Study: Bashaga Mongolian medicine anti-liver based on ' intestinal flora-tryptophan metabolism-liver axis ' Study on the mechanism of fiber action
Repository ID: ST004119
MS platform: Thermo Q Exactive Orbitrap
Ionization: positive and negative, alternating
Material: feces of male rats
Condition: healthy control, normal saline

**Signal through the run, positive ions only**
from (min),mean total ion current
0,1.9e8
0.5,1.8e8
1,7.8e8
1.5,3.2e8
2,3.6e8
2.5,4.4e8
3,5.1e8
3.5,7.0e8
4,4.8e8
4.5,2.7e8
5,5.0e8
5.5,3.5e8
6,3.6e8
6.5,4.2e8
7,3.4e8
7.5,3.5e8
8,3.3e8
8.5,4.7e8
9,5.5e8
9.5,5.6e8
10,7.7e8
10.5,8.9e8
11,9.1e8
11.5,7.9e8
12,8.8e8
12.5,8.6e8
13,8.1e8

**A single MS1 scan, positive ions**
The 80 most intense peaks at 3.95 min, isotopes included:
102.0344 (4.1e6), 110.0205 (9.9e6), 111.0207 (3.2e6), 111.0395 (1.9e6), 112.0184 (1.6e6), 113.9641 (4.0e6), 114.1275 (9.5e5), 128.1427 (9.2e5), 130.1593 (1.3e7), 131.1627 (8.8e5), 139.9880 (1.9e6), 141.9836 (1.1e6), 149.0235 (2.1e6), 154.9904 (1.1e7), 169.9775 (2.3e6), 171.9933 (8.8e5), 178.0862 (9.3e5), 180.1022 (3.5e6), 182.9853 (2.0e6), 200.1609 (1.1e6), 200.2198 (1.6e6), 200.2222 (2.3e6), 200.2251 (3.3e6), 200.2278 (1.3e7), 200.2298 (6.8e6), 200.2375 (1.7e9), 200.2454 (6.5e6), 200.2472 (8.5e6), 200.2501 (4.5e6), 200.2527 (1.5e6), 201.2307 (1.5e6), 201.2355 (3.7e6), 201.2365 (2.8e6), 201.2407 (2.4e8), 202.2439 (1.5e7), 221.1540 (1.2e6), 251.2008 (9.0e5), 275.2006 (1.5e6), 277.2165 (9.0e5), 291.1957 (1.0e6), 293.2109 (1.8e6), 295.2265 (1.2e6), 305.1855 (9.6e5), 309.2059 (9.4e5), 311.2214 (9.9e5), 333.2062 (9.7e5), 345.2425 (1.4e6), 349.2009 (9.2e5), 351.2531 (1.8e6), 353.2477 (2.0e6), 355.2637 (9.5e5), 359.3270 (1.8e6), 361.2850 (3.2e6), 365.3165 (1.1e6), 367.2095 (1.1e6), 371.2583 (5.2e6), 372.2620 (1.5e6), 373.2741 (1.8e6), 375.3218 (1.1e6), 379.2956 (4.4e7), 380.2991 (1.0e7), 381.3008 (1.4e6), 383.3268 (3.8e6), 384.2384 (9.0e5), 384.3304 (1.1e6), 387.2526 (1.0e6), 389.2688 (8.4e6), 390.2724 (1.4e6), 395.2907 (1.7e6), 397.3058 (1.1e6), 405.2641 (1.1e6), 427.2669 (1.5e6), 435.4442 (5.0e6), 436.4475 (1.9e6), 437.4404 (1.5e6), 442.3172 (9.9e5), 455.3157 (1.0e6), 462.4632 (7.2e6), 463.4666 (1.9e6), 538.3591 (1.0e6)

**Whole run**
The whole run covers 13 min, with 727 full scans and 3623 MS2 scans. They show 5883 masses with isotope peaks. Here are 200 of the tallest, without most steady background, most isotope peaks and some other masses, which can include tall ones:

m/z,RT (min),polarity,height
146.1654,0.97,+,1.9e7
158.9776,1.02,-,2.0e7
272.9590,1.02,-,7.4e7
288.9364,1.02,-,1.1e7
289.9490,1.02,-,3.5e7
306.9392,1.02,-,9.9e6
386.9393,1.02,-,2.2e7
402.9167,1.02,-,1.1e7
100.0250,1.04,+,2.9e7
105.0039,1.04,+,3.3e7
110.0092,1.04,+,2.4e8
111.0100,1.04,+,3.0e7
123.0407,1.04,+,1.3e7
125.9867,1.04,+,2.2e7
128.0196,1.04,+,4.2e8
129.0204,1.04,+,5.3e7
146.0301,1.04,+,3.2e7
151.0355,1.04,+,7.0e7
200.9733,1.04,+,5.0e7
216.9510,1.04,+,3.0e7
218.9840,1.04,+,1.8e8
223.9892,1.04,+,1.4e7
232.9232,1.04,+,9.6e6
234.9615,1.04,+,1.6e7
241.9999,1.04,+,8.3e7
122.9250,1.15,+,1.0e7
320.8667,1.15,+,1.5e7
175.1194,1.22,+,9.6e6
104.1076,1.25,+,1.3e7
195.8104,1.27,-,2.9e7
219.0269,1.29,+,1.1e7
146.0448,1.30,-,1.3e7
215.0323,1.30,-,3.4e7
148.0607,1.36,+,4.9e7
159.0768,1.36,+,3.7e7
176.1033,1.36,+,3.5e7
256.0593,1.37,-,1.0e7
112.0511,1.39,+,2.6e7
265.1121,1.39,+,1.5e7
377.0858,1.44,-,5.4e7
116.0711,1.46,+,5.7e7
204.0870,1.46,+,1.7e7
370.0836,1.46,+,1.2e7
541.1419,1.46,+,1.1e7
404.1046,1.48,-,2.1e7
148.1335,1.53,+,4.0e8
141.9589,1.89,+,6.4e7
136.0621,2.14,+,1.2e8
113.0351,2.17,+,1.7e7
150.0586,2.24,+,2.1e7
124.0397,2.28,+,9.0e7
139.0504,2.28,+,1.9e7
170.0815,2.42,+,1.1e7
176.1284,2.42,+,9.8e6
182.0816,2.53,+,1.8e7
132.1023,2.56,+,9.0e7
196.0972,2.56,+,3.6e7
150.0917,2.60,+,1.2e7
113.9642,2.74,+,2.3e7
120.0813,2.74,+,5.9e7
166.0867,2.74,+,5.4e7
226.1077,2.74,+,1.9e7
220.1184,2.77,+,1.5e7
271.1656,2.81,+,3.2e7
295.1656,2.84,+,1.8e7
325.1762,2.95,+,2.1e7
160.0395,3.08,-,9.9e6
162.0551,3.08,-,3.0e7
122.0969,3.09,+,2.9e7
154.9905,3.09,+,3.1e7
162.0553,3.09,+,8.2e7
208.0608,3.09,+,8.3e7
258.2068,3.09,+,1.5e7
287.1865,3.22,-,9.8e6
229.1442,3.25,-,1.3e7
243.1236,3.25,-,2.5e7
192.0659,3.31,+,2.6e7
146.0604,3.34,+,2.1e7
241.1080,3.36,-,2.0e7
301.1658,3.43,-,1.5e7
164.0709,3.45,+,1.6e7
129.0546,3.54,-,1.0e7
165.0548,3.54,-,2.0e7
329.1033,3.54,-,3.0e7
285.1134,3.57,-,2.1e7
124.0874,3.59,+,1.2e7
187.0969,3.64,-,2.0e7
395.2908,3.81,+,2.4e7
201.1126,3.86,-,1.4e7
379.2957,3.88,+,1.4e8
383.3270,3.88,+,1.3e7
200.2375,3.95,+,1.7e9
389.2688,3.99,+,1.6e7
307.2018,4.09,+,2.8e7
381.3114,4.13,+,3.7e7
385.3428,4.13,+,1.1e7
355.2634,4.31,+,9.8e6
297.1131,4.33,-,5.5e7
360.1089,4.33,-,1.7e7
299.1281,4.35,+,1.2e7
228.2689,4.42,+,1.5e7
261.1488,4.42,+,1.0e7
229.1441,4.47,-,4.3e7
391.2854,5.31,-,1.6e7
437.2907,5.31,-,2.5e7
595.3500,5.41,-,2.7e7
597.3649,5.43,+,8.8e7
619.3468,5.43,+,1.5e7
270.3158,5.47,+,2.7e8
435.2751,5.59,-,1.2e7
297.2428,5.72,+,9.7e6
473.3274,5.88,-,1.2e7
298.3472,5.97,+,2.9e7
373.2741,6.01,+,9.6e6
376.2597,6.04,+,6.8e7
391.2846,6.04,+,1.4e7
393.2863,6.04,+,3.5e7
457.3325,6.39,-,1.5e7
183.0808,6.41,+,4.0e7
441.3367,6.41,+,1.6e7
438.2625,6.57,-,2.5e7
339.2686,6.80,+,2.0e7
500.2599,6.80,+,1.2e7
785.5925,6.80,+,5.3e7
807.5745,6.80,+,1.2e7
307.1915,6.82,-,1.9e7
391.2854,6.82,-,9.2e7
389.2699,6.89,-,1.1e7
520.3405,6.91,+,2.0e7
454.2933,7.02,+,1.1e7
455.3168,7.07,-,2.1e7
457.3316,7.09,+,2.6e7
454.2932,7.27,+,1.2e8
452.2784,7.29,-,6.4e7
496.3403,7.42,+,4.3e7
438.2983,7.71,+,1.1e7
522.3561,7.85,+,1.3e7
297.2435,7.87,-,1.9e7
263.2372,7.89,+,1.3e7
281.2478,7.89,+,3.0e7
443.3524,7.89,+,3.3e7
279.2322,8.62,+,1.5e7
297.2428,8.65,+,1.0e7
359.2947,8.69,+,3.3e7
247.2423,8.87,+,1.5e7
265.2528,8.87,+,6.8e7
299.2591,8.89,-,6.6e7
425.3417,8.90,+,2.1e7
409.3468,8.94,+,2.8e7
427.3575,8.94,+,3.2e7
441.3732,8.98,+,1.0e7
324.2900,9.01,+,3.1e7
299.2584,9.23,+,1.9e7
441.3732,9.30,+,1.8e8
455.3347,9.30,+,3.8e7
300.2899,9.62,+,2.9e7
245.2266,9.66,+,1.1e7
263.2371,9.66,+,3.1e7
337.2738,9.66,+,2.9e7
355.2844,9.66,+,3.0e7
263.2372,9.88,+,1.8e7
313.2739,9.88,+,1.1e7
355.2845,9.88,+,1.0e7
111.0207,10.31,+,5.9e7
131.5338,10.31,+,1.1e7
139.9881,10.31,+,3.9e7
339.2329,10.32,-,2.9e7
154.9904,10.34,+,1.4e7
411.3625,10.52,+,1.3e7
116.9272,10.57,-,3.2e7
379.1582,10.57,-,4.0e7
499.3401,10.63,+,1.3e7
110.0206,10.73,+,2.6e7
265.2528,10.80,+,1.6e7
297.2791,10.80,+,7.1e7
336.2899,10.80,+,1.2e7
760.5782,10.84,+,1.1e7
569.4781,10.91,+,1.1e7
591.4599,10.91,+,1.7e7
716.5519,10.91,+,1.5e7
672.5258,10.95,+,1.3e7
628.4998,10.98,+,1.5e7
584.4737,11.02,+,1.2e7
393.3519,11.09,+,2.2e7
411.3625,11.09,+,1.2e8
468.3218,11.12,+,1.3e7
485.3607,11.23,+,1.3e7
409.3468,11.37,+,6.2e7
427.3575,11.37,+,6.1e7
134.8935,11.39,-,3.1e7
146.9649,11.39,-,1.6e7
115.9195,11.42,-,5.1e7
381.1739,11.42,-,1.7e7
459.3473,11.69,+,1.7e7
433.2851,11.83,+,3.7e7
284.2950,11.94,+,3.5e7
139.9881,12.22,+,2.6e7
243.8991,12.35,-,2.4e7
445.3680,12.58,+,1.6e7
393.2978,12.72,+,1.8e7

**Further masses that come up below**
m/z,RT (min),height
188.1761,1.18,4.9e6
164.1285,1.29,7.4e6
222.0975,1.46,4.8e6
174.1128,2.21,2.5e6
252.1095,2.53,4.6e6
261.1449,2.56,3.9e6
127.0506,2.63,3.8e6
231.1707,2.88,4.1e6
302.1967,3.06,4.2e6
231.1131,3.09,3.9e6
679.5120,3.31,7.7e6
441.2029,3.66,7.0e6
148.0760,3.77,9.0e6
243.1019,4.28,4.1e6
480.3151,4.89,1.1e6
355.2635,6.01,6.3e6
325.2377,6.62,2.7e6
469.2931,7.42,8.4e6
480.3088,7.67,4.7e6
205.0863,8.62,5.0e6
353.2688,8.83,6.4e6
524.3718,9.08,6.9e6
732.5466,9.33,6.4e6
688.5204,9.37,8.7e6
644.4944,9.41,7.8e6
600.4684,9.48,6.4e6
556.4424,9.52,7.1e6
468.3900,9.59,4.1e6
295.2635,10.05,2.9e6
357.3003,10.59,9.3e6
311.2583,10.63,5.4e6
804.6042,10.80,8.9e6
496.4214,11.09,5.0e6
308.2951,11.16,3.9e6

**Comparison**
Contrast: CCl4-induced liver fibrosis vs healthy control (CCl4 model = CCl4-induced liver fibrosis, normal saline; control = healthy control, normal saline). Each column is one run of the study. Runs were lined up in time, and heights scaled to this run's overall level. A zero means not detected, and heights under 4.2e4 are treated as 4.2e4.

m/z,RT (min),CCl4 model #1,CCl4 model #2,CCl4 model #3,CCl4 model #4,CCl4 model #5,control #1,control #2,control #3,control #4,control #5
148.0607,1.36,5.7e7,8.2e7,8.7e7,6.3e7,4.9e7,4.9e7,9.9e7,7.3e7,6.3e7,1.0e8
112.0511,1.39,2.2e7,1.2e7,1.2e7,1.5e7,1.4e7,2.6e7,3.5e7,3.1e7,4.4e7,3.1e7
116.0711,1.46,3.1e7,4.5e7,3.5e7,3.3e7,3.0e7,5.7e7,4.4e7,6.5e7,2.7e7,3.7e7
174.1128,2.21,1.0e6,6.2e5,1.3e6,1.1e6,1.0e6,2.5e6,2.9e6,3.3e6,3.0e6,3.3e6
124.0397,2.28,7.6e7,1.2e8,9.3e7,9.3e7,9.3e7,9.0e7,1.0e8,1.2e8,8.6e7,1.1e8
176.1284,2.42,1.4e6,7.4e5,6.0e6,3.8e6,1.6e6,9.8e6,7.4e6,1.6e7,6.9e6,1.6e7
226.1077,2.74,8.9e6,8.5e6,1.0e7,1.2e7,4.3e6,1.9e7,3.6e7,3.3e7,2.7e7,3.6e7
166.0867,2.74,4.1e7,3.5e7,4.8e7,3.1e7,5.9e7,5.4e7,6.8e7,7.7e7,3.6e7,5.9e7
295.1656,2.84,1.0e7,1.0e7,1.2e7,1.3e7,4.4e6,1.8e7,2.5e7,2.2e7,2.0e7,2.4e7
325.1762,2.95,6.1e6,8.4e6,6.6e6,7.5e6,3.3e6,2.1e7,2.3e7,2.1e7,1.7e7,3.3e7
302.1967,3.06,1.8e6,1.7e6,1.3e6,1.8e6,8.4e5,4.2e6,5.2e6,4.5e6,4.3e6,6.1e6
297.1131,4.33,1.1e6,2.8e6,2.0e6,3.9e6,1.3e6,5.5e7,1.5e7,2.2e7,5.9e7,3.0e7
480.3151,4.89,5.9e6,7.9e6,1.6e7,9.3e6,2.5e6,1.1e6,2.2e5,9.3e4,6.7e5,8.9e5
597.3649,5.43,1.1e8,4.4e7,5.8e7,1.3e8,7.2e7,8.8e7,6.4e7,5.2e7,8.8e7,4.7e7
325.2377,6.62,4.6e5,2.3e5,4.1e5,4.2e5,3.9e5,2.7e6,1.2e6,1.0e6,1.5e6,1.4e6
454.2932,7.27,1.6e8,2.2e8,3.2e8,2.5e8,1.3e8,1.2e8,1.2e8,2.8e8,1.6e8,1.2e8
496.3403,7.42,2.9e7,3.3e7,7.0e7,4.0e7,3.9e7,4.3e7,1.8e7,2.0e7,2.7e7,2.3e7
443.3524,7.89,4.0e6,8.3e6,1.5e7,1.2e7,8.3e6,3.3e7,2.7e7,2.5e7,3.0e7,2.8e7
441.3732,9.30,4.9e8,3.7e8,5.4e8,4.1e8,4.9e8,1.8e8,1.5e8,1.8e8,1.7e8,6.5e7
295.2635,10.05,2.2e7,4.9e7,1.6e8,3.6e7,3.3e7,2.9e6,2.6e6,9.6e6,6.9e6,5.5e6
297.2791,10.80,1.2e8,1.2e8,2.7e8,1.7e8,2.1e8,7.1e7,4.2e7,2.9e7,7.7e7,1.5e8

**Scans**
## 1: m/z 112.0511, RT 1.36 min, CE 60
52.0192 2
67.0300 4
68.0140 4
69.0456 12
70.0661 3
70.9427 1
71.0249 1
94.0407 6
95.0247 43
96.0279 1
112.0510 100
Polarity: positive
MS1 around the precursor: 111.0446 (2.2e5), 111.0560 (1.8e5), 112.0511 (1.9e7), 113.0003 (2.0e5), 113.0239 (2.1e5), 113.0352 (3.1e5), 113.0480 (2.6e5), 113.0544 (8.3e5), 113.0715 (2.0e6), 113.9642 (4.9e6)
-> Losses: H3N (ammonia) to 95.0247. Cytosine, C4H5N3O, [M+H]+, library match (level 2). SMILES N=c1ccnc(O)[nH]1. Class: Organoheterocyclic compounds / Diazines.

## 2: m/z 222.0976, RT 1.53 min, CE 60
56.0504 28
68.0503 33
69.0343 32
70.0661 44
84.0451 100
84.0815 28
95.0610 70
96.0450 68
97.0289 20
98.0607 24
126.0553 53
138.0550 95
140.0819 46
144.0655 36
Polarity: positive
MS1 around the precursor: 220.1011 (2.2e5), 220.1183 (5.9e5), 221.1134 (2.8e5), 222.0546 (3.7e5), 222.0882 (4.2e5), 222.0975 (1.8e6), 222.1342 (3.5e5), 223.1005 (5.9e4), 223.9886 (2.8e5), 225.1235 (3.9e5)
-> [M+H]+ of C8H15NO6; a weak lead is N-acetylglucosamine, CC(=O)NC1C(O)OC(CO)C(O)C1O or something close to it. Confidence 0.58. Class: Organooxygen compounds.
Possible structures for C8H15NO6 [M+H]+ (probability): N-acetylglucosamine, CC(=O)NC1C(O)OC(CO)C(O)C1O: 19% | none of these: 81%

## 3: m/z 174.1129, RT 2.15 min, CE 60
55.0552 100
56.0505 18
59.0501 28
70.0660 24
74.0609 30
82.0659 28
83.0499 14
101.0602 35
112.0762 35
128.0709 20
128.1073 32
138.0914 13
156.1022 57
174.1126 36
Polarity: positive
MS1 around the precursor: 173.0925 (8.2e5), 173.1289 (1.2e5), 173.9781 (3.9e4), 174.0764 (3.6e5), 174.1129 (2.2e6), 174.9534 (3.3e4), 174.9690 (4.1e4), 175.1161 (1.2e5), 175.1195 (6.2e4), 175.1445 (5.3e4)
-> Mass differences fit H2O to 156.1022, CH2O2 to 128.1073, C2H6O to 128.0709, C3H9NO2 to 83.0499. Likely formula C8H15NO3 ([M+H]+, ion C8H16NO3+). Confidence 0.75.

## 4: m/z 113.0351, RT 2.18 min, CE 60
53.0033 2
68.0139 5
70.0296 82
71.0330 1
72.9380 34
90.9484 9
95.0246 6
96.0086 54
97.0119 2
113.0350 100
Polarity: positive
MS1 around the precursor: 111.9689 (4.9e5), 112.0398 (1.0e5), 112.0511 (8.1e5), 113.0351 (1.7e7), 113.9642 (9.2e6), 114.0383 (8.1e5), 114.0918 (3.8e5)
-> C4H4N2O2, seen as [M+H]+. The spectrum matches Uracil, O=c1cc[nH]c(=O)[nH]1 (MSI level 2). Class: Organoheterocyclic compounds > Diazines.

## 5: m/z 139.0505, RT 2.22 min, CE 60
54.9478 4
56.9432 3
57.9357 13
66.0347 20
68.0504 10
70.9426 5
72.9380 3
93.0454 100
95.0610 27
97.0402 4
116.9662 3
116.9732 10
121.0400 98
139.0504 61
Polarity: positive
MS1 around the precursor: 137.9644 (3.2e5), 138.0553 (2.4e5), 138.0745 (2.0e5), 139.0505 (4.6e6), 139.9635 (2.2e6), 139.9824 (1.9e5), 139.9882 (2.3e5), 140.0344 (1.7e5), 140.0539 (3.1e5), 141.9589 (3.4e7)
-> Assigned ions: 121.0400 C6H5N2O+, 95.0610 C5H7N2+, 93.0454 C5H5N2+. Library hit: Urocanic acid; C6H6N2O2; [M+H]+; O=C(O)C=Cc1cnc[nH]1. Class: Azoles.

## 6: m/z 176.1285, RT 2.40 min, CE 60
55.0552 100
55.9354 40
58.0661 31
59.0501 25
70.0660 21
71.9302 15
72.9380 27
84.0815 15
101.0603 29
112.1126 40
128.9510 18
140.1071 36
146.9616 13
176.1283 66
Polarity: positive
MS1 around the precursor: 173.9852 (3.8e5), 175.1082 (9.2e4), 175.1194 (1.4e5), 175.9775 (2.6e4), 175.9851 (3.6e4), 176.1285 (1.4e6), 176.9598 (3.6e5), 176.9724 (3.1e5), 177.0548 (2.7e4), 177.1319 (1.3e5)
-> Mass differences fit 2 H2O to 140.1071, CH2O2 + H2O to 112.1126. Fragments: 112.1126 C7H14N+, 55.0552 C4H7+. Likely 5-(2-hydroxypropylamino)pentanoic acid, CC(O)CNCCCCC(=O)O (C8H17NO3, [M+H]+). Confidence 0.77.
Possible structures for C8H17NO3 [M+H]+ (probability): 5-(2-hydroxypropylamino)pentanoic acid, CC(O)CNCCCCC(=O)O: 77% | none of these: 23%

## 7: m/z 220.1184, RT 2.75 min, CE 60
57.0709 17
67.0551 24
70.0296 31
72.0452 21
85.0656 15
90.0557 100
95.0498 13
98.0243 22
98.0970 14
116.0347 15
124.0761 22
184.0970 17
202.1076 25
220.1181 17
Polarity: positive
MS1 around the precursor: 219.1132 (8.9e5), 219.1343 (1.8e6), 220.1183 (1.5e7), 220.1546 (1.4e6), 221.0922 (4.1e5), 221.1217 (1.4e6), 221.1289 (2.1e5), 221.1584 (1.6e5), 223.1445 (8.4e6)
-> Peaks explained: 202.1076 C9H16NO4+, 90.0557 C3H8NO2+, 70.0296 C3H4NO+. [M+H]+, C9H17NO5, CC(C)(CO)C(O)C(=O)NCCC(=O)O, pantothenic acid [level 2]. Compound class: Organic oxygen compounds / Organooxygen compounds.

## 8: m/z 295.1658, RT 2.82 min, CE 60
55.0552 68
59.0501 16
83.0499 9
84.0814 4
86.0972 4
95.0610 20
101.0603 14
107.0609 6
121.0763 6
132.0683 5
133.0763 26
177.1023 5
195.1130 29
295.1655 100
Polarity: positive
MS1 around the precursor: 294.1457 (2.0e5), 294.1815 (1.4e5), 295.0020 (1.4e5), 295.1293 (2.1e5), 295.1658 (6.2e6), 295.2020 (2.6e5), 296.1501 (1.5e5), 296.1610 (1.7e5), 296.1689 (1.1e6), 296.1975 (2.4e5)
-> [M+H]+ of C15H22N2O4; a weak lead is H-Tyr-Leu-OH, CC(C)CC(NC(=O)C(N)Cc1ccc(O)cc1)C(=O)O or something close to it. This spectrum alone may not be enough to confirm it. Confidence 0.58.

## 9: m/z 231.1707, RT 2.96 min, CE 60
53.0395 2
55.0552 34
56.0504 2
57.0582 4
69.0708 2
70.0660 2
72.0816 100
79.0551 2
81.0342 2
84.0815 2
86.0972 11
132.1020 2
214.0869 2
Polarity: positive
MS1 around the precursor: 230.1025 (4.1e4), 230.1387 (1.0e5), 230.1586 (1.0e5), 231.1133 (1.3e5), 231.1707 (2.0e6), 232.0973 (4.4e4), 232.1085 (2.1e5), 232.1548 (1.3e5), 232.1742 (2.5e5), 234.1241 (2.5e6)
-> Assigned ions: 72.0816 C4H10N+, 55.0552 C4H7+. [M+H]+ of C11H22N2O3; a weak lead is Valylleucine, CC(C)CC(NC(=O)C(N)C(C)C)C(=O)O or something close to it. Confidence 0.59. Class: Carboxylic acids and derivatives.

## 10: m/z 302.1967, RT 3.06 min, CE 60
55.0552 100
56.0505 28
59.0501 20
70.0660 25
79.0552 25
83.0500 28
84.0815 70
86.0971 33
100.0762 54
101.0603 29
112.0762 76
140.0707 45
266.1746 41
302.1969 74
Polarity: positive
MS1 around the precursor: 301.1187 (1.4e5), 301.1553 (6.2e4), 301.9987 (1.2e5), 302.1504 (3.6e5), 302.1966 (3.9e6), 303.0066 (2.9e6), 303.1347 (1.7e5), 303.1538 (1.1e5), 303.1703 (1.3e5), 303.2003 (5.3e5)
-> Fragment formulas: 112.0762 C6H10NO+, 84.0815 C5H10N+, 55.0552 C4H7+. Likely formula C15H27NO5 ([M+H]+, ion C15H28NO5+). Confidence 0.82.

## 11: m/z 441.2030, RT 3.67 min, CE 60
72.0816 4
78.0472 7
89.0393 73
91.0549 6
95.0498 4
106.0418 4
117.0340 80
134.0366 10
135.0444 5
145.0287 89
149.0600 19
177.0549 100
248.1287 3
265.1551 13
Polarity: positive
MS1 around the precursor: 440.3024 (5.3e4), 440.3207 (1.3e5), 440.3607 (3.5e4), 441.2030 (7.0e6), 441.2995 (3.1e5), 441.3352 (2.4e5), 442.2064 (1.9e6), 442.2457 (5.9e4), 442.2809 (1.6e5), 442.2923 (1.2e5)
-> Likely Diferuloyl putrescine, COc1cc(C=CC(=O)NCCCCNC(=O)C=Cc2ccc(O)c(OC)c2)ccc1O (C24H28N2O6, [M+H]+). Confidence 0.84. Class: Cinnamic acids and derivatives.
Possible structures for C24H28N2O6 [M+H]+ (probability): Diferuloyl putrescine, COc1cc(C=CC(=O)NCCCCNC(=O)C=Cc2ccc(O)c(OC)c2)ccc1O: 84% | none of these: 16%

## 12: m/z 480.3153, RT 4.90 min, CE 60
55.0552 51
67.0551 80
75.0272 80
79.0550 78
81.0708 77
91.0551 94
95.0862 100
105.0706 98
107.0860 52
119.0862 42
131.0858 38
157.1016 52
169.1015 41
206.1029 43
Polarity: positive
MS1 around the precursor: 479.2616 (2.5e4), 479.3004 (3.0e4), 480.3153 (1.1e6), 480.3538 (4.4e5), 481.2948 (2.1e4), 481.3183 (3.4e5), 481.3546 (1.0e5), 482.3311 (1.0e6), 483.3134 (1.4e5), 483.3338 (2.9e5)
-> Fragment formulas: 105.0706 C8H9+, 95.0862 C7H11+, 91.0551 C7H7+. Likely formula C27H45NO4S ([M+H]+, ion C27H46NO4S+). Confidence 0.79.
Possible structures for C27H45NO4S [M+H]+ (probability): CSCCNC(=O)CCC(C)C1CCC2C3C(O)CC4CC(O)CCC4(C)C3CC(=O)C12C (in silico): 16% | CSCCNC(=O)CCC(C)C1CCC2C3C(=O)C(O)C4CC(O)CCC4(C)C3CCC12C (in silico): 4% | none of these: 80%

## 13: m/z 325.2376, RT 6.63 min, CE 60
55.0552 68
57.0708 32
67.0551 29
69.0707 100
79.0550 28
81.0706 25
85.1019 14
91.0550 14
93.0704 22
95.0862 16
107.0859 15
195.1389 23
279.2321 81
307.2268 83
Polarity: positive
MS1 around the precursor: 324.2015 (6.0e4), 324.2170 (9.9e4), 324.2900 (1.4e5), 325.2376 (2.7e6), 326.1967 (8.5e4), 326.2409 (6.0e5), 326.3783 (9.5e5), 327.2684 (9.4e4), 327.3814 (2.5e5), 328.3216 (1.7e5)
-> Likely formula C19H32O4 ([M+H]+, ion C19H33O4+). Confidence 0.85.

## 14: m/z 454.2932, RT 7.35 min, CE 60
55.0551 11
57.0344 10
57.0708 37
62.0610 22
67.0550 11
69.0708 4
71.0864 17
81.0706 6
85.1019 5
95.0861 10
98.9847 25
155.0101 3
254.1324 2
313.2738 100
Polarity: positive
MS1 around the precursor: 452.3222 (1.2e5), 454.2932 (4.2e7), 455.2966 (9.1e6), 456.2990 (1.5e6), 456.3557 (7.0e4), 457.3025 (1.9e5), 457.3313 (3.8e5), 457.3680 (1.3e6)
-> lysophosphatidylethanolamine; LPE 16:0; C21H44NO7P; [M+H]+.

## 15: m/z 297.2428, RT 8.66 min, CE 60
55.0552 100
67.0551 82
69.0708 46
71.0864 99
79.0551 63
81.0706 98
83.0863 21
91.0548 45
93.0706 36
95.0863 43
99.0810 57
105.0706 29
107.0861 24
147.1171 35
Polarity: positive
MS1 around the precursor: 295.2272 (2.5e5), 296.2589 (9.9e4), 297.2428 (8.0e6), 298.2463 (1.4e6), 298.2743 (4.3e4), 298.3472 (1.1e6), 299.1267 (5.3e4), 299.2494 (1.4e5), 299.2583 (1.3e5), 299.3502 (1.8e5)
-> Assigned product ions: 99.0810 C6H11O+, 81.0706 C6H9+, 79.0551 C6H7+, 71.0864 C5H11+, 67.0551 C5H7+, 55.0552 C4H7+. Tentatively the lipid FA 18:2;O (C18H32O3, [M+H]+). Confidence 0.60.

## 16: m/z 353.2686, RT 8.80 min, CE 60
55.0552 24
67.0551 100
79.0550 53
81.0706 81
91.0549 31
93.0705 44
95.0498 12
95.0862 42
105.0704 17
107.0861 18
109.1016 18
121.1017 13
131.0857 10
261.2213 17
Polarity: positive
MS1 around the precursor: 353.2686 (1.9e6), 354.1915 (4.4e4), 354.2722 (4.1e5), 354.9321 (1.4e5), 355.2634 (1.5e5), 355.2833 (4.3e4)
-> Probably MG 18:3, C21H36O4, as [M+H]+. Confidence 0.77.

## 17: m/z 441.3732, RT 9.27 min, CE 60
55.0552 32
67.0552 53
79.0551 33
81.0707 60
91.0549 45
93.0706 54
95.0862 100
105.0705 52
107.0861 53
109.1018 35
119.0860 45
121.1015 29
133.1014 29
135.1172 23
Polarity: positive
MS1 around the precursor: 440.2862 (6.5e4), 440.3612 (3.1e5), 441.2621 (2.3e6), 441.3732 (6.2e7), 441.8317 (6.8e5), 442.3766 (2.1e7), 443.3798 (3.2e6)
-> Likely formula C30H48O2 ([M+H]+, ion C30H49O2+). Confidence 0.81. Class: Prenol lipids.
Possible structures for C30H48O2 [M+H]+ (probability): Soyaspongenol C, CC1(C)C=CC2(C)CCC3(C)C(=CCC4C5(C)CCC(O)C(C)(CO)C5CCC43C)C2C1: 8% | betulone, C=C(C)C1CCC2(CO)CCC3(C)C(CCC4C5(C)CCC(=O)C(C)(C)C5CCC43C)C12: 8% | allobetulone, CC1(C)CCC23CCC4(C)C(CCC5C6(C)CCC(=O)C(C)(C)C6CCC54C)C2C1OC3: 6% | none of these: 78%

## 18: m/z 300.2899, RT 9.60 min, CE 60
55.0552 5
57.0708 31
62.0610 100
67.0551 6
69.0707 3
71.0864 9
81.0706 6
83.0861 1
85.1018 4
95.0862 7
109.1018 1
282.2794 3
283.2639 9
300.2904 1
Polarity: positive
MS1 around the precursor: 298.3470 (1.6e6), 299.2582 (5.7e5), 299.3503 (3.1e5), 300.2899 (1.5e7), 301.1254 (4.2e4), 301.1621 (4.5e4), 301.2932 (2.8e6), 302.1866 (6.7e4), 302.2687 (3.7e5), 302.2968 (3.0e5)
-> Assigned product ions: 62.0610 C2H8NO+, 57.0708 C4H9+. Likely Palmitoylethanolamide, CCCCCCCCCCCCCCCC(=O)NCCO or a close isomer (C18H37NO2, [M+H]+). Confidence 0.88. Class: Organonitrogen compounds.

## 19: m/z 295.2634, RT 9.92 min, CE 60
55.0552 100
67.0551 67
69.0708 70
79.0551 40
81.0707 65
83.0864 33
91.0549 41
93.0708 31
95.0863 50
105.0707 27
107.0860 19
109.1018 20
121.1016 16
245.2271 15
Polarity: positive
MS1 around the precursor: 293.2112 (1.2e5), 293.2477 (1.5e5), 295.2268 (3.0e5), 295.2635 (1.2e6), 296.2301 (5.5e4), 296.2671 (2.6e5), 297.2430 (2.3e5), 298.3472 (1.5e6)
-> Fragment formulas: 81.0707 C6H9+, 69.0708 C5H9+, 67.0551 C5H7+, 55.0552 C4H7+. Tentatively the lipid FA 18:1;O methyl ester (C19H36O3, [M+H-H2O]+). Confidence 0.64.

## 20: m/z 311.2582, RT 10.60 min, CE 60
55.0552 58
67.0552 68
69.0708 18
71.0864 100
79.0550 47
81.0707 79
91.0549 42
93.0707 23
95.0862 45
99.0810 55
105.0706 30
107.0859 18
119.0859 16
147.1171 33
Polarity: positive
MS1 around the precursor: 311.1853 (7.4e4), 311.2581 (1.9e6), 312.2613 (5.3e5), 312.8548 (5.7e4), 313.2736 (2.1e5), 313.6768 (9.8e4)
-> Fragment formulas: 81.0707 C6H9+, 71.0864 C5H11+, 67.0552 C5H7+, 55.0552 C4H7+. Tentatively the lipid FA 18:2;O methyl ester (C19H34O3, [M+H]+). Confidence 0.52.

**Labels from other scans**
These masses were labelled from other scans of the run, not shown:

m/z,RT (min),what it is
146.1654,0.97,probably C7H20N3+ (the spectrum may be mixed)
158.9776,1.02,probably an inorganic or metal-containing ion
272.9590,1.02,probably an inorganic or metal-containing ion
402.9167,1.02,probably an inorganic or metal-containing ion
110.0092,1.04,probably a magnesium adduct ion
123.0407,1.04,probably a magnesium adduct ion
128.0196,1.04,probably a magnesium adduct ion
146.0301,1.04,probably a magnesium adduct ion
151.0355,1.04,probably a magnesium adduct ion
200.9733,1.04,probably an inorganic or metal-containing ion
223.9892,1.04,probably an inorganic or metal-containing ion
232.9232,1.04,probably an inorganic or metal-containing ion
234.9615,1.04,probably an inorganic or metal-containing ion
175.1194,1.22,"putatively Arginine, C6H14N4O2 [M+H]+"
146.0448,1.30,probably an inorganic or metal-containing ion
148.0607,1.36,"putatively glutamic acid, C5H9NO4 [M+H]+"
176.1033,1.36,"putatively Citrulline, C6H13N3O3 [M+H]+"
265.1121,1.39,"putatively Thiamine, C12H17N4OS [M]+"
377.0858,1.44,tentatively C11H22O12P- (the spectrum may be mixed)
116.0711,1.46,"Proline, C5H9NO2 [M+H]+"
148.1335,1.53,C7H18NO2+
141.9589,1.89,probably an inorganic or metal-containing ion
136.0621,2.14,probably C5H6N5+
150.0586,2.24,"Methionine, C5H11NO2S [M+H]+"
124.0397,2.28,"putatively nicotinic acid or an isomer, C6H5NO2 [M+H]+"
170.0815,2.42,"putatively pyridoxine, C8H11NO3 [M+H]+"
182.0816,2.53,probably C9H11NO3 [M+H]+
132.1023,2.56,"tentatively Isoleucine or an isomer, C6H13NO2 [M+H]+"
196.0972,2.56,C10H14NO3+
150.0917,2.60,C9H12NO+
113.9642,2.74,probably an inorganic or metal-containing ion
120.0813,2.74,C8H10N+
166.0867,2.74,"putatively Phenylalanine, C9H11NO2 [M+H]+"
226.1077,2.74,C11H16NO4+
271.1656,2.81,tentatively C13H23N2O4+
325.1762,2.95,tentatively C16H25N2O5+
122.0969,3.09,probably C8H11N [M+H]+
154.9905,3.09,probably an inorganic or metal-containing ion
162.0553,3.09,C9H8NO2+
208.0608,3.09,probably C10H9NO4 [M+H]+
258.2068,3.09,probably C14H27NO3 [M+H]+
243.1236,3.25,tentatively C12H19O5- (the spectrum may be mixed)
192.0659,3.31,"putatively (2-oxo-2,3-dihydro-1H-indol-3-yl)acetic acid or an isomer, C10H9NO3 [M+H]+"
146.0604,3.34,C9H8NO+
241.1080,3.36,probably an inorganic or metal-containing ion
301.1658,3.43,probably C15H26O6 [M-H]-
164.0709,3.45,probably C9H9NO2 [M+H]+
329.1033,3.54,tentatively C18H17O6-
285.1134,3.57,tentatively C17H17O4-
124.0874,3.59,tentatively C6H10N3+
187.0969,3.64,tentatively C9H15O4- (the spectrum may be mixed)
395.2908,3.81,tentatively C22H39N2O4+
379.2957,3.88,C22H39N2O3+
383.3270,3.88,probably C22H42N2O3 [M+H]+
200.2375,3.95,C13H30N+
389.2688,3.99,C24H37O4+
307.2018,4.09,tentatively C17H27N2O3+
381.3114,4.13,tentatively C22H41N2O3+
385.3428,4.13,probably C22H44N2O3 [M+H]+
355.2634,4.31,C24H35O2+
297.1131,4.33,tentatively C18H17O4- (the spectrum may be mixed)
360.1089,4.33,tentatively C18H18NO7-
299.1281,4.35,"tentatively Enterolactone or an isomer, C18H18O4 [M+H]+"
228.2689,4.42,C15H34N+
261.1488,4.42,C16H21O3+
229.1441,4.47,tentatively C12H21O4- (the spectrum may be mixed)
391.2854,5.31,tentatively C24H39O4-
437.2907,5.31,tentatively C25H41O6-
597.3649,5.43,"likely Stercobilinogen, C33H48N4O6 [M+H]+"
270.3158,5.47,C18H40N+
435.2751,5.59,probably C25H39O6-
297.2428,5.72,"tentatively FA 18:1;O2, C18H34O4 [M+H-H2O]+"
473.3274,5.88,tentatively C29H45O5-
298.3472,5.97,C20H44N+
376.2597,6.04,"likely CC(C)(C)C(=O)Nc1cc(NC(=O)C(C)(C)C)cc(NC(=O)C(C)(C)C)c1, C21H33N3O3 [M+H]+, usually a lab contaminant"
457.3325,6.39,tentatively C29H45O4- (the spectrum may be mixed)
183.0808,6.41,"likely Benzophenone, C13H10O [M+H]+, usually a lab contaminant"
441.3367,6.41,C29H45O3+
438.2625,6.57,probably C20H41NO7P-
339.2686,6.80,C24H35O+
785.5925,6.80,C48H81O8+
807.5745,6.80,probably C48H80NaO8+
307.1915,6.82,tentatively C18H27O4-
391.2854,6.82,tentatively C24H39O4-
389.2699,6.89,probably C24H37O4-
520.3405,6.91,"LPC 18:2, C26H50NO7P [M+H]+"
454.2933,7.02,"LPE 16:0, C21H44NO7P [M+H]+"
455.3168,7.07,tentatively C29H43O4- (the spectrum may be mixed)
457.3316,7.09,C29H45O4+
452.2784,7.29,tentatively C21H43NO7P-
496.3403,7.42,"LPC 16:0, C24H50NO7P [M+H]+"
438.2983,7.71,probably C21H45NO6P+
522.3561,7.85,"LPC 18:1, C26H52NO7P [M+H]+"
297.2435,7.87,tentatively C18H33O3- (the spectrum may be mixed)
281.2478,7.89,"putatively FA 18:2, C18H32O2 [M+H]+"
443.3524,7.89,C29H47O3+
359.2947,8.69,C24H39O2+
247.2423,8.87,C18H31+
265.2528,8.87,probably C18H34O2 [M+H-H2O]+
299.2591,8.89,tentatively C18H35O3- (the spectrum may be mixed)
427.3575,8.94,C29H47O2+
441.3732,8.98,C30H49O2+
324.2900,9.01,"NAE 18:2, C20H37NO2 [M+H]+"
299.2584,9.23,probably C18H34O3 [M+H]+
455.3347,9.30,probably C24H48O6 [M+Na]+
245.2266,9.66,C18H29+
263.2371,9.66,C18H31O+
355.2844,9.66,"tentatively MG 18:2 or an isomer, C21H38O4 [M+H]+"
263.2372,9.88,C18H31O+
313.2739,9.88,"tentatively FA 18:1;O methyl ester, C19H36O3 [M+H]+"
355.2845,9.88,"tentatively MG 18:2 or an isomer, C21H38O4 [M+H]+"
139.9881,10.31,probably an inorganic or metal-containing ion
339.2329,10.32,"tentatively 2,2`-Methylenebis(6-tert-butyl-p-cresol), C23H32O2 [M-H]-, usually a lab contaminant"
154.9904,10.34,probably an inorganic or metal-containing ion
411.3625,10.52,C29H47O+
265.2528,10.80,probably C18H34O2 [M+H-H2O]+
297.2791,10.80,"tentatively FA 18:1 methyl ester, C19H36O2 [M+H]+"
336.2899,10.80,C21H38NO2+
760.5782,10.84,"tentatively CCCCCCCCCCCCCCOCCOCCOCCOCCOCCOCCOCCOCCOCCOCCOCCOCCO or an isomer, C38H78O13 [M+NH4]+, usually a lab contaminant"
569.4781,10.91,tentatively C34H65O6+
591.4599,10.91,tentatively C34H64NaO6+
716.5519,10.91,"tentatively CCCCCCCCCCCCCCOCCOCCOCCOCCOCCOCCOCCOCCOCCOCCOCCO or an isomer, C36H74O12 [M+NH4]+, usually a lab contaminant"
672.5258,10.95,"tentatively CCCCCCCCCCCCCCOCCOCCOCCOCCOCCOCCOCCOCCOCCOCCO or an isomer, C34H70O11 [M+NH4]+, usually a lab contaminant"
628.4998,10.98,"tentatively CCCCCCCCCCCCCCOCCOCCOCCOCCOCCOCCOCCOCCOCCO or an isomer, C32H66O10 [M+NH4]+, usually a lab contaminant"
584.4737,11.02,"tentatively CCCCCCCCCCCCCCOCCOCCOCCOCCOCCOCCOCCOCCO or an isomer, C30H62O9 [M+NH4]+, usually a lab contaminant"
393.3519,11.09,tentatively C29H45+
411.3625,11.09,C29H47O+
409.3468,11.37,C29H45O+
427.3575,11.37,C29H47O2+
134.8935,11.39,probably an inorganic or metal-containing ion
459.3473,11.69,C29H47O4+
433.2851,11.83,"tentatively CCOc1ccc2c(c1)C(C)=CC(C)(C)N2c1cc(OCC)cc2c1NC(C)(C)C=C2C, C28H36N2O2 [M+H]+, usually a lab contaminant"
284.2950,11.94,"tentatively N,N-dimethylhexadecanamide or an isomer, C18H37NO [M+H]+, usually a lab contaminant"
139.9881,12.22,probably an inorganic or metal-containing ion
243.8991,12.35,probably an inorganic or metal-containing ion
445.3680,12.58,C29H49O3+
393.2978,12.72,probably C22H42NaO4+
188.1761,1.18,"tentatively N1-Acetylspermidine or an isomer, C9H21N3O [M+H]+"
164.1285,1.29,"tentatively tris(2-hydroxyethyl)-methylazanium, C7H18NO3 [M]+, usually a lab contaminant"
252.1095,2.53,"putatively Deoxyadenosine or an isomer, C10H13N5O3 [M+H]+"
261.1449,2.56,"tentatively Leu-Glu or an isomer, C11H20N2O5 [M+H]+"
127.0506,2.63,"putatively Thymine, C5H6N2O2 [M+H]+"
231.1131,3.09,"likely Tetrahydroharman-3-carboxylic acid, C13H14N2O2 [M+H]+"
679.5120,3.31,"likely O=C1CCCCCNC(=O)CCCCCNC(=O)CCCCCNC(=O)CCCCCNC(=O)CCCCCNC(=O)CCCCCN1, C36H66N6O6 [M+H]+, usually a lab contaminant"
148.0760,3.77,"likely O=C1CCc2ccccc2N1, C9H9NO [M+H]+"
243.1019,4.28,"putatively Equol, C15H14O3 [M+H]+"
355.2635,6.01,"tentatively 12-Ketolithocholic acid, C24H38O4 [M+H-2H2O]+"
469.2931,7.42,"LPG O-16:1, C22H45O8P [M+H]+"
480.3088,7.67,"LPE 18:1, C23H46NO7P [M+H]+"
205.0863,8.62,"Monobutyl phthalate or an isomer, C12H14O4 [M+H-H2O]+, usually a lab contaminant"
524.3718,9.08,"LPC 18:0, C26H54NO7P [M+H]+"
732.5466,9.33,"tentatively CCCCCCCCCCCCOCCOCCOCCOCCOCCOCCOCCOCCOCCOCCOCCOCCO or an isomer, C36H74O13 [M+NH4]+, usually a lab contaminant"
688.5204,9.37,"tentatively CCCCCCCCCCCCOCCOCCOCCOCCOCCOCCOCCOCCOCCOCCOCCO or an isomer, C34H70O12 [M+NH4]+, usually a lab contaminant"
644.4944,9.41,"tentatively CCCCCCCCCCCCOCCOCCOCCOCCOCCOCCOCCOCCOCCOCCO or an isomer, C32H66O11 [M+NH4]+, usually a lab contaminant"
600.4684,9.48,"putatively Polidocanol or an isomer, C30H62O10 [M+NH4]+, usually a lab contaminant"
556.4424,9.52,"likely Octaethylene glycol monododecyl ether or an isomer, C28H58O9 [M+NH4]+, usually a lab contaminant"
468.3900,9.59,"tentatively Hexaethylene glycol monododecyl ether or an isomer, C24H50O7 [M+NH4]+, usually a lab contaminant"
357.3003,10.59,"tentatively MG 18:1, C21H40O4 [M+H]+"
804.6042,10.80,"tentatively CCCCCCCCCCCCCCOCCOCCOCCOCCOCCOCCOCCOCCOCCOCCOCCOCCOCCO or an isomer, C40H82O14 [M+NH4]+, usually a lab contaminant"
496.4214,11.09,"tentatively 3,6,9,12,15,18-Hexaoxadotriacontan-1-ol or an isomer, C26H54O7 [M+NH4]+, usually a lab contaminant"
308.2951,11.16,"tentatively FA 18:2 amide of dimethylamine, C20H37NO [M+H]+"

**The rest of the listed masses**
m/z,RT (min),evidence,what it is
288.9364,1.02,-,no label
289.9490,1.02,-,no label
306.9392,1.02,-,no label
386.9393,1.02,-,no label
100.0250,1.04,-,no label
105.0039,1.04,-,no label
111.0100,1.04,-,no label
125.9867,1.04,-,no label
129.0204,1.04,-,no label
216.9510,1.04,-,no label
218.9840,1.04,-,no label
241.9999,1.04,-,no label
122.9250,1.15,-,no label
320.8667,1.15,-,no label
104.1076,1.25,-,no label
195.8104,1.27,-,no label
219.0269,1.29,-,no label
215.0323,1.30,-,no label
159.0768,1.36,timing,probably [M+H-NH3]+ of the molecule that gives 176.1033 (putatively Citrulline)
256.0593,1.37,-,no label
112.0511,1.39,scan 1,"putatively Cytosine, C4H5N3O [M+H]+"
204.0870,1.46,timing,probably [M+H-H2O]+ of the molecule that gives 222.0975 (tentatively N-acetylglucosamine or an isomer)
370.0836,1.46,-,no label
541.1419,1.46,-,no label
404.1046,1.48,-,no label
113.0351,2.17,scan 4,"putatively Uracil, C4H4N2O2 [M+H]+"
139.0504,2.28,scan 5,"putatively Urocanic acid, C6H6N2O2 [M+H]+"
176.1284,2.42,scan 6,"likely 5-(2-hydroxypropylamino)pentanoic acid, C8H17NO3 [M+H]+"
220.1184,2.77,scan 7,"putatively pantothenic acid, C9H17NO5 [M+H]+"
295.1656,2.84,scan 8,"tentatively H-Tyr-Leu-OH or an isomer, C15H22N2O4 [M+H]+"
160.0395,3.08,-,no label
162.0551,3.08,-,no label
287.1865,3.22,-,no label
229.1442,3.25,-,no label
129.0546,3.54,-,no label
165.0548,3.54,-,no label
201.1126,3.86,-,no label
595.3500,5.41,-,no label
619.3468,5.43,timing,probably [M+Na]+ of the molecule that gives 597.3649 (likely Stercobilinogen)
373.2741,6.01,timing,probably [M+H-H2O]+ of the molecule that gives 355.2635 (tentatively 12-Ketolithocholic acid)
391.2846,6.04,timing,probably [M+H]+ of the molecule that gives 355.2635 (tentatively 12-Ketolithocholic acid)
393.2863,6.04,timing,"probably [M+NH4]+ of the molecule that gives 376.2597 (C21H33N3O3), usually a lab contaminant"
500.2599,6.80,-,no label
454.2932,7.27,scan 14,"LPE 16:0, C21H44NO7P [M+H]+"
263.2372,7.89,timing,probably [M+H-H2O]+ of the molecule that gives 281.2478 (putatively FA 18:2)
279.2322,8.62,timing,probably [M+H-H2O]+ of the molecule that gives 297.2428 (tentatively FA 18:2;O)
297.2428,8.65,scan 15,"tentatively FA 18:2;O, C18H32O3 [M+H]+"
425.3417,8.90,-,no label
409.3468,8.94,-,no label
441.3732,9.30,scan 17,probably C30H48O2 [M+H]+
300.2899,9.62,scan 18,"likely Palmitoylethanolamide or an isomer, C18H37NO2 [M+H]+"
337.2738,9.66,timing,probably [M+H-H2O]+ of the molecule that gives 355.2844 (tentatively MG 18:2 or an isomer)
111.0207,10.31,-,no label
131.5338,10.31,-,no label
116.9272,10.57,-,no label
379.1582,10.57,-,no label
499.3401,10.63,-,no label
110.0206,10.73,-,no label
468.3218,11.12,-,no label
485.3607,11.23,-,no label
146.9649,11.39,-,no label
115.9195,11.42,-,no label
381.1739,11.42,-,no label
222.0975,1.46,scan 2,"tentatively N-acetylglucosamine or an isomer, C8H15NO6 [M+H]+"
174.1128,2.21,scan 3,probably C8H15NO3 [M+H]+
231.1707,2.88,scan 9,"tentatively Valylleucine or an isomer, C11H22N2O3 [M+H]+"
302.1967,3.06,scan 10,probably C15H27NO5 [M+H]+
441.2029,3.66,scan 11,"likely Diferuloyl putrescine, C24H28N2O6 [M+H]+"
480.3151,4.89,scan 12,probably C27H45NO4S [M+H]+
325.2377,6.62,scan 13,probably C19H32O4 [M+H]+
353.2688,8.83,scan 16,"likely MG 18:3, C21H36O4 [M+H]+"
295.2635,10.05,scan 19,"tentatively FA 18:1;O methyl ester, C19H36O3 [M+H-H2O]+"
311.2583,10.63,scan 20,"tentatively FA 18:2;O methyl ester, C19H34O3 [M+H]+"

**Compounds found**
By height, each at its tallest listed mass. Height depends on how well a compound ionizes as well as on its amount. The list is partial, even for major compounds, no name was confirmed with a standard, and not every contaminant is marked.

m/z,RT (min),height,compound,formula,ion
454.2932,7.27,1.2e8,LPE 16:0,C21H44NO7P,[M+H]+
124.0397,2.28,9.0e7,putatively nicotinic acid or an isomer,C6H5NO2,[M+H]+
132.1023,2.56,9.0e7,tentatively Isoleucine or an isomer,C6H13NO2,[M+H]+
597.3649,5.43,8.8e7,likely Stercobilinogen,C33H48N4O6,[M+H]+
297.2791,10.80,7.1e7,tentatively FA 18:1 methyl ester,C19H36O2,[M+H]+
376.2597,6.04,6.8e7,"likely CC(C)(C)C(=O)Nc1cc(NC(=O)C(C)(C)C)cc(NC(=O)C(C)(C)C)c1, usually a lab contaminant",C21H33N3O3,[M+H]+
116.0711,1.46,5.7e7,Proline,C5H9NO2,[M+H]+
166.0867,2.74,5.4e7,putatively Phenylalanine,C9H11NO2,[M+H]+
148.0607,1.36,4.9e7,putatively glutamic acid,C5H9NO4,[M+H]+
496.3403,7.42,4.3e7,LPC 16:0,C24H50NO7P,[M+H]+
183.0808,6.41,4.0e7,"likely Benzophenone, usually a lab contaminant",C13H10O,[M+H]+
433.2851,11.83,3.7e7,"tentatively CCOc1ccc2c(c1)C(C)=CC(C)(C)N2c1cc(OCC)cc2c1NC(C)(C)C=C2C, usually a lab contaminant",C28H36N2O2,[M+H]+
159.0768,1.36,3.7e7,putatively Citrulline,C6H13N3O3,probably [M+H-NH3]+
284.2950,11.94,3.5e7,"tentatively N,N-dimethylhexadecanamide or an isomer, usually a lab contaminant",C18H37NO,[M+H]+
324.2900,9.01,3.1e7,NAE 18:2,C20H37NO2,[M+H]+
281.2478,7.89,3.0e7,putatively FA 18:2,C18H32O2,[M+H]+
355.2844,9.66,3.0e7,tentatively MG 18:2 or an isomer,C21H38O4,[M+H]+
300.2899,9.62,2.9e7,likely Palmitoylethanolamide or an isomer,C18H37NO2,[M+H]+
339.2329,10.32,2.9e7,"tentatively 2,2`-Methylenebis(6-tert-butyl-p-cresol), usually a lab contaminant",C23H32O2,[M-H]-
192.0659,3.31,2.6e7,"putatively (2-oxo-2,3-dihydro-1H-indol-3-yl)acetic acid or an isomer",C10H9NO3,[M+H]+
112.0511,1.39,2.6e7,putatively Cytosine,C4H5N3O,[M+H]+
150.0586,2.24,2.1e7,Methionine,C5H11NO2S,[M+H]+
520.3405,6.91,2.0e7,LPC 18:2,C26H50NO7P,[M+H]+
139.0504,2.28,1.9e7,putatively Urocanic acid,C6H6N2O2,[M+H]+
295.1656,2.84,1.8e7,tentatively H-Tyr-Leu-OH or an isomer,C15H22N2O4,[M+H]+
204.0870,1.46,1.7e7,tentatively N-acetylglucosamine or an isomer,C8H15NO6,probably [M+H-H2O]+
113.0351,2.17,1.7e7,putatively Uracil,C4H4N2O2,[M+H]+
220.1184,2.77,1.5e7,putatively pantothenic acid,C9H17NO5,[M+H]+
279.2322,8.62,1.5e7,tentatively FA 18:2;O,C18H32O3,probably [M+H-H2O]+
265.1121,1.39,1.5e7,putatively Thiamine,C12H17N4OS,[M]+
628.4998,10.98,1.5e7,"tentatively CCCCCCCCCCCCCCOCCOCCOCCOCCOCCOCCOCCOCCOCCO or an isomer, usually a lab contaminant",C32H66O10,[M+NH4]+
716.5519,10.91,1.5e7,"tentatively CCCCCCCCCCCCCCOCCOCCOCCOCCOCCOCCOCCOCCOCCOCCOCCO or an isomer, usually a lab contaminant",C36H74O12,[M+NH4]+
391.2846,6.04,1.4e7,tentatively 12-Ketolithocholic acid,C24H38O4,probably [M+H]+
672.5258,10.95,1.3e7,"tentatively CCCCCCCCCCCCCCOCCOCCOCCOCCOCCOCCOCCOCCOCCOCCO or an isomer, usually a lab contaminant",C34H70O11,[M+NH4]+
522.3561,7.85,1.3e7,LPC 18:1,C26H52NO7P,[M+H]+
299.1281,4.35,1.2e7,tentatively Enterolactone or an isomer,C18H18O4,[M+H]+
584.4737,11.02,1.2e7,"tentatively CCCCCCCCCCCCCCOCCOCCOCCOCCOCCOCCOCCOCCO or an isomer, usually a lab contaminant",C30H62O9,[M+NH4]+
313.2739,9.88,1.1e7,tentatively FA 18:1;O methyl ester,C19H36O3,[M+H]+
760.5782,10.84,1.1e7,"tentatively CCCCCCCCCCCCCCOCCOCCOCCOCCOCCOCCOCCOCCOCCOCCOCCOCCO or an isomer, usually a lab contaminant",C38H78O13,[M+NH4]+
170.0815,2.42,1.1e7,putatively pyridoxine,C8H11NO3,[M+H]+
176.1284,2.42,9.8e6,likely 5-(2-hydroxypropylamino)pentanoic acid,C8H17NO3,[M+H]+
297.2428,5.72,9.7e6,tentatively FA 18:1;O2,C18H34O4,[M+H-H2O]+
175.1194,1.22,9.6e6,putatively Arginine,C6H14N4O2,[M+H]+
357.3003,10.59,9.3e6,tentatively MG 18:1,C21H40O4,[M+H]+
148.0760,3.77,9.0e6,likely O=C1CCc2ccccc2N1,C9H9NO,[M+H]+
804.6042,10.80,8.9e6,"tentatively CCCCCCCCCCCCCCOCCOCCOCCOCCOCCOCCOCCOCCOCCOCCOCCOCCOCCO or an isomer, usually a lab contaminant",C40H82O14,[M+NH4]+
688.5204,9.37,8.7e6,"tentatively CCCCCCCCCCCCOCCOCCOCCOCCOCCOCCOCCOCCOCCOCCOCCO or an isomer, usually a lab contaminant",C34H70O12,[M+NH4]+
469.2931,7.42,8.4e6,LPG O-16:1,C22H45O8P,[M+H]+
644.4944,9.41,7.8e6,"tentatively CCCCCCCCCCCCOCCOCCOCCOCCOCCOCCOCCOCCOCCOCCO or an isomer, usually a lab contaminant",C32H66O11,[M+NH4]+
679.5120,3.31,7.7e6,"likely O=C1CCCCCNC(=O)CCCCCNC(=O)CCCCCNC(=O)CCCCCNC(=O)CCCCCNC(=O)CCCCCN1, usually a lab contaminant",C36H66N6O6,[M+H]+
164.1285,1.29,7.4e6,"tentatively tris(2-hydroxyethyl)-methylazanium, usually a lab contaminant",C7H18NO3,[M]+
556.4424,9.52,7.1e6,"likely Octaethylene glycol monododecyl ether or an isomer, usually a lab contaminant",C28H58O9,[M+NH4]+
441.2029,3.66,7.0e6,likely Diferuloyl putrescine,C24H28N2O6,[M+H]+
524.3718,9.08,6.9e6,LPC 18:0,C26H54NO7P,[M+H]+
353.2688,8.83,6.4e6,likely MG 18:3,C21H36O4,[M+H]+
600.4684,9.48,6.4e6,"putatively Polidocanol or an isomer, usually a lab contaminant",C30H62O10,[M+NH4]+
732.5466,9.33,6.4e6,"tentatively CCCCCCCCCCCCOCCOCCOCCOCCOCCOCCOCCOCCOCCOCCOCCOCCO or an isomer, usually a lab contaminant",C36H74O13,[M+NH4]+
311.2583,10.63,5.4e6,tentatively FA 18:2;O methyl ester,C19H34O3,[M+H]+
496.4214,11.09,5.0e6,"tentatively 3,6,9,12,15,18-Hexaoxadotriacontan-1-ol or an isomer, usually a lab contaminant",C26H54O7,[M+NH4]+
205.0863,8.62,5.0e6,"Monobutyl phthalate or an isomer, usually a lab contaminant",C12H14O4,[M+H-H2O]+
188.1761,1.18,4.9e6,tentatively N1-Acetylspermidine or an isomer,C9H21N3O,[M+H]+
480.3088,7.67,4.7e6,LPE 18:1,C23H46NO7P,[M+H]+
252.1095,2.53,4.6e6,putatively Deoxyadenosine or an isomer,C10H13N5O3,[M+H]+
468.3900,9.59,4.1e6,"tentatively Hexaethylene glycol monododecyl ether or an isomer, usually a lab contaminant",C24H50O7,[M+NH4]+
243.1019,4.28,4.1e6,putatively Equol,C15H14O3,[M+H]+
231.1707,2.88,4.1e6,tentatively Valylleucine or an isomer,C11H22N2O3,[M+H]+
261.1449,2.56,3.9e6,tentatively Leu-Glu or an isomer,C11H20N2O5,[M+H]+
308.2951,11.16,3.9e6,tentatively FA 18:2 amide of dimethylamine,C20H37NO,[M+H]+
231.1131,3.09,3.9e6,likely Tetrahydroharman-3-carboxylic acid,C13H14N2O2,[M+H]+
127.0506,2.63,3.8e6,putatively Thymine,C5H6N2O2,[M+H]+

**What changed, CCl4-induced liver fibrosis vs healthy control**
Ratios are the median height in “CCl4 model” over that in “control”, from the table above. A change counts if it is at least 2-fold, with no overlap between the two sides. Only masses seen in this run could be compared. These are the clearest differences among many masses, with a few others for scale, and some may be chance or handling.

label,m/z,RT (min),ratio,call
probably C27H45NO4S [M+H]+,480.3151,4.89,12,higher in CCl4 model
"tentatively FA 18:1;O methyl ester, C19H36O3 [M+H-H2O]+",295.2635,10.05,6.5,higher in CCl4 model
probably C30H48O2 [M+H]+,441.3732,9.30,2.9,higher in CCl4 model
"tentatively FA 18:1 methyl ester, C19H36O2 [M+H]+",297.2791,10.80,2.4,no clear change
"LPE 16:0, C21H44NO7P [M+H]+",454.2932,7.27,1.8,no clear change
"LPC 16:0, C24H50NO7P [M+H]+",496.3403,7.42,1.7,no clear change
"likely Stercobilinogen, C33H48N4O6 [M+H]+",597.3649,5.43,1.1,no clear change
"putatively nicotinic acid or an isomer, C6H5NO2 [M+H]+",124.0397,2.28,0.93,no clear change
"putatively glutamic acid, C5H9NO4 [M+H]+",148.0607,1.36,0.86,no clear change
"Proline, C5H9NO2 [M+H]+",116.0711,1.46,0.75,no clear change
"putatively Phenylalanine, C9H11NO2 [M+H]+",166.0867,2.74,0.69,no clear change
"tentatively H-Tyr-Leu-OH or an isomer, C15H22N2O4 [M+H]+",295.1656,2.84,0.45,lower in CCl4 model
"putatively Cytosine, C4H5N3O [M+H]+",112.0511,1.39,0.45,lower in CCl4 model
probably C15H27NO5 [M+H]+,302.1967,3.06,0.38,lower in CCl4 model
probably C8H15NO3 [M+H]+,174.1128,2.21,0.33,lower in CCl4 model
tentatively C16H25N2O5+,325.1762,2.95,0.31,lower in CCl4 model
C29H47O3+,443.3524,7.89,0.3,lower in CCl4 model
probably C19H32O4 [M+H]+,325.2377,6.62,0.29,lower in CCl4 model
C11H16NO4+,226.1077,2.74,0.27,lower in CCl4 model
"likely 5-(2-hydroxypropylamino)pentanoic acid, C8H17NO3 [M+H]+",176.1284,2.42,0.16,lower in CCl4 model
tentatively C18H17O4- (the spectrum may be mixed),297.1131,4.33,0.067,lower in CCl4 model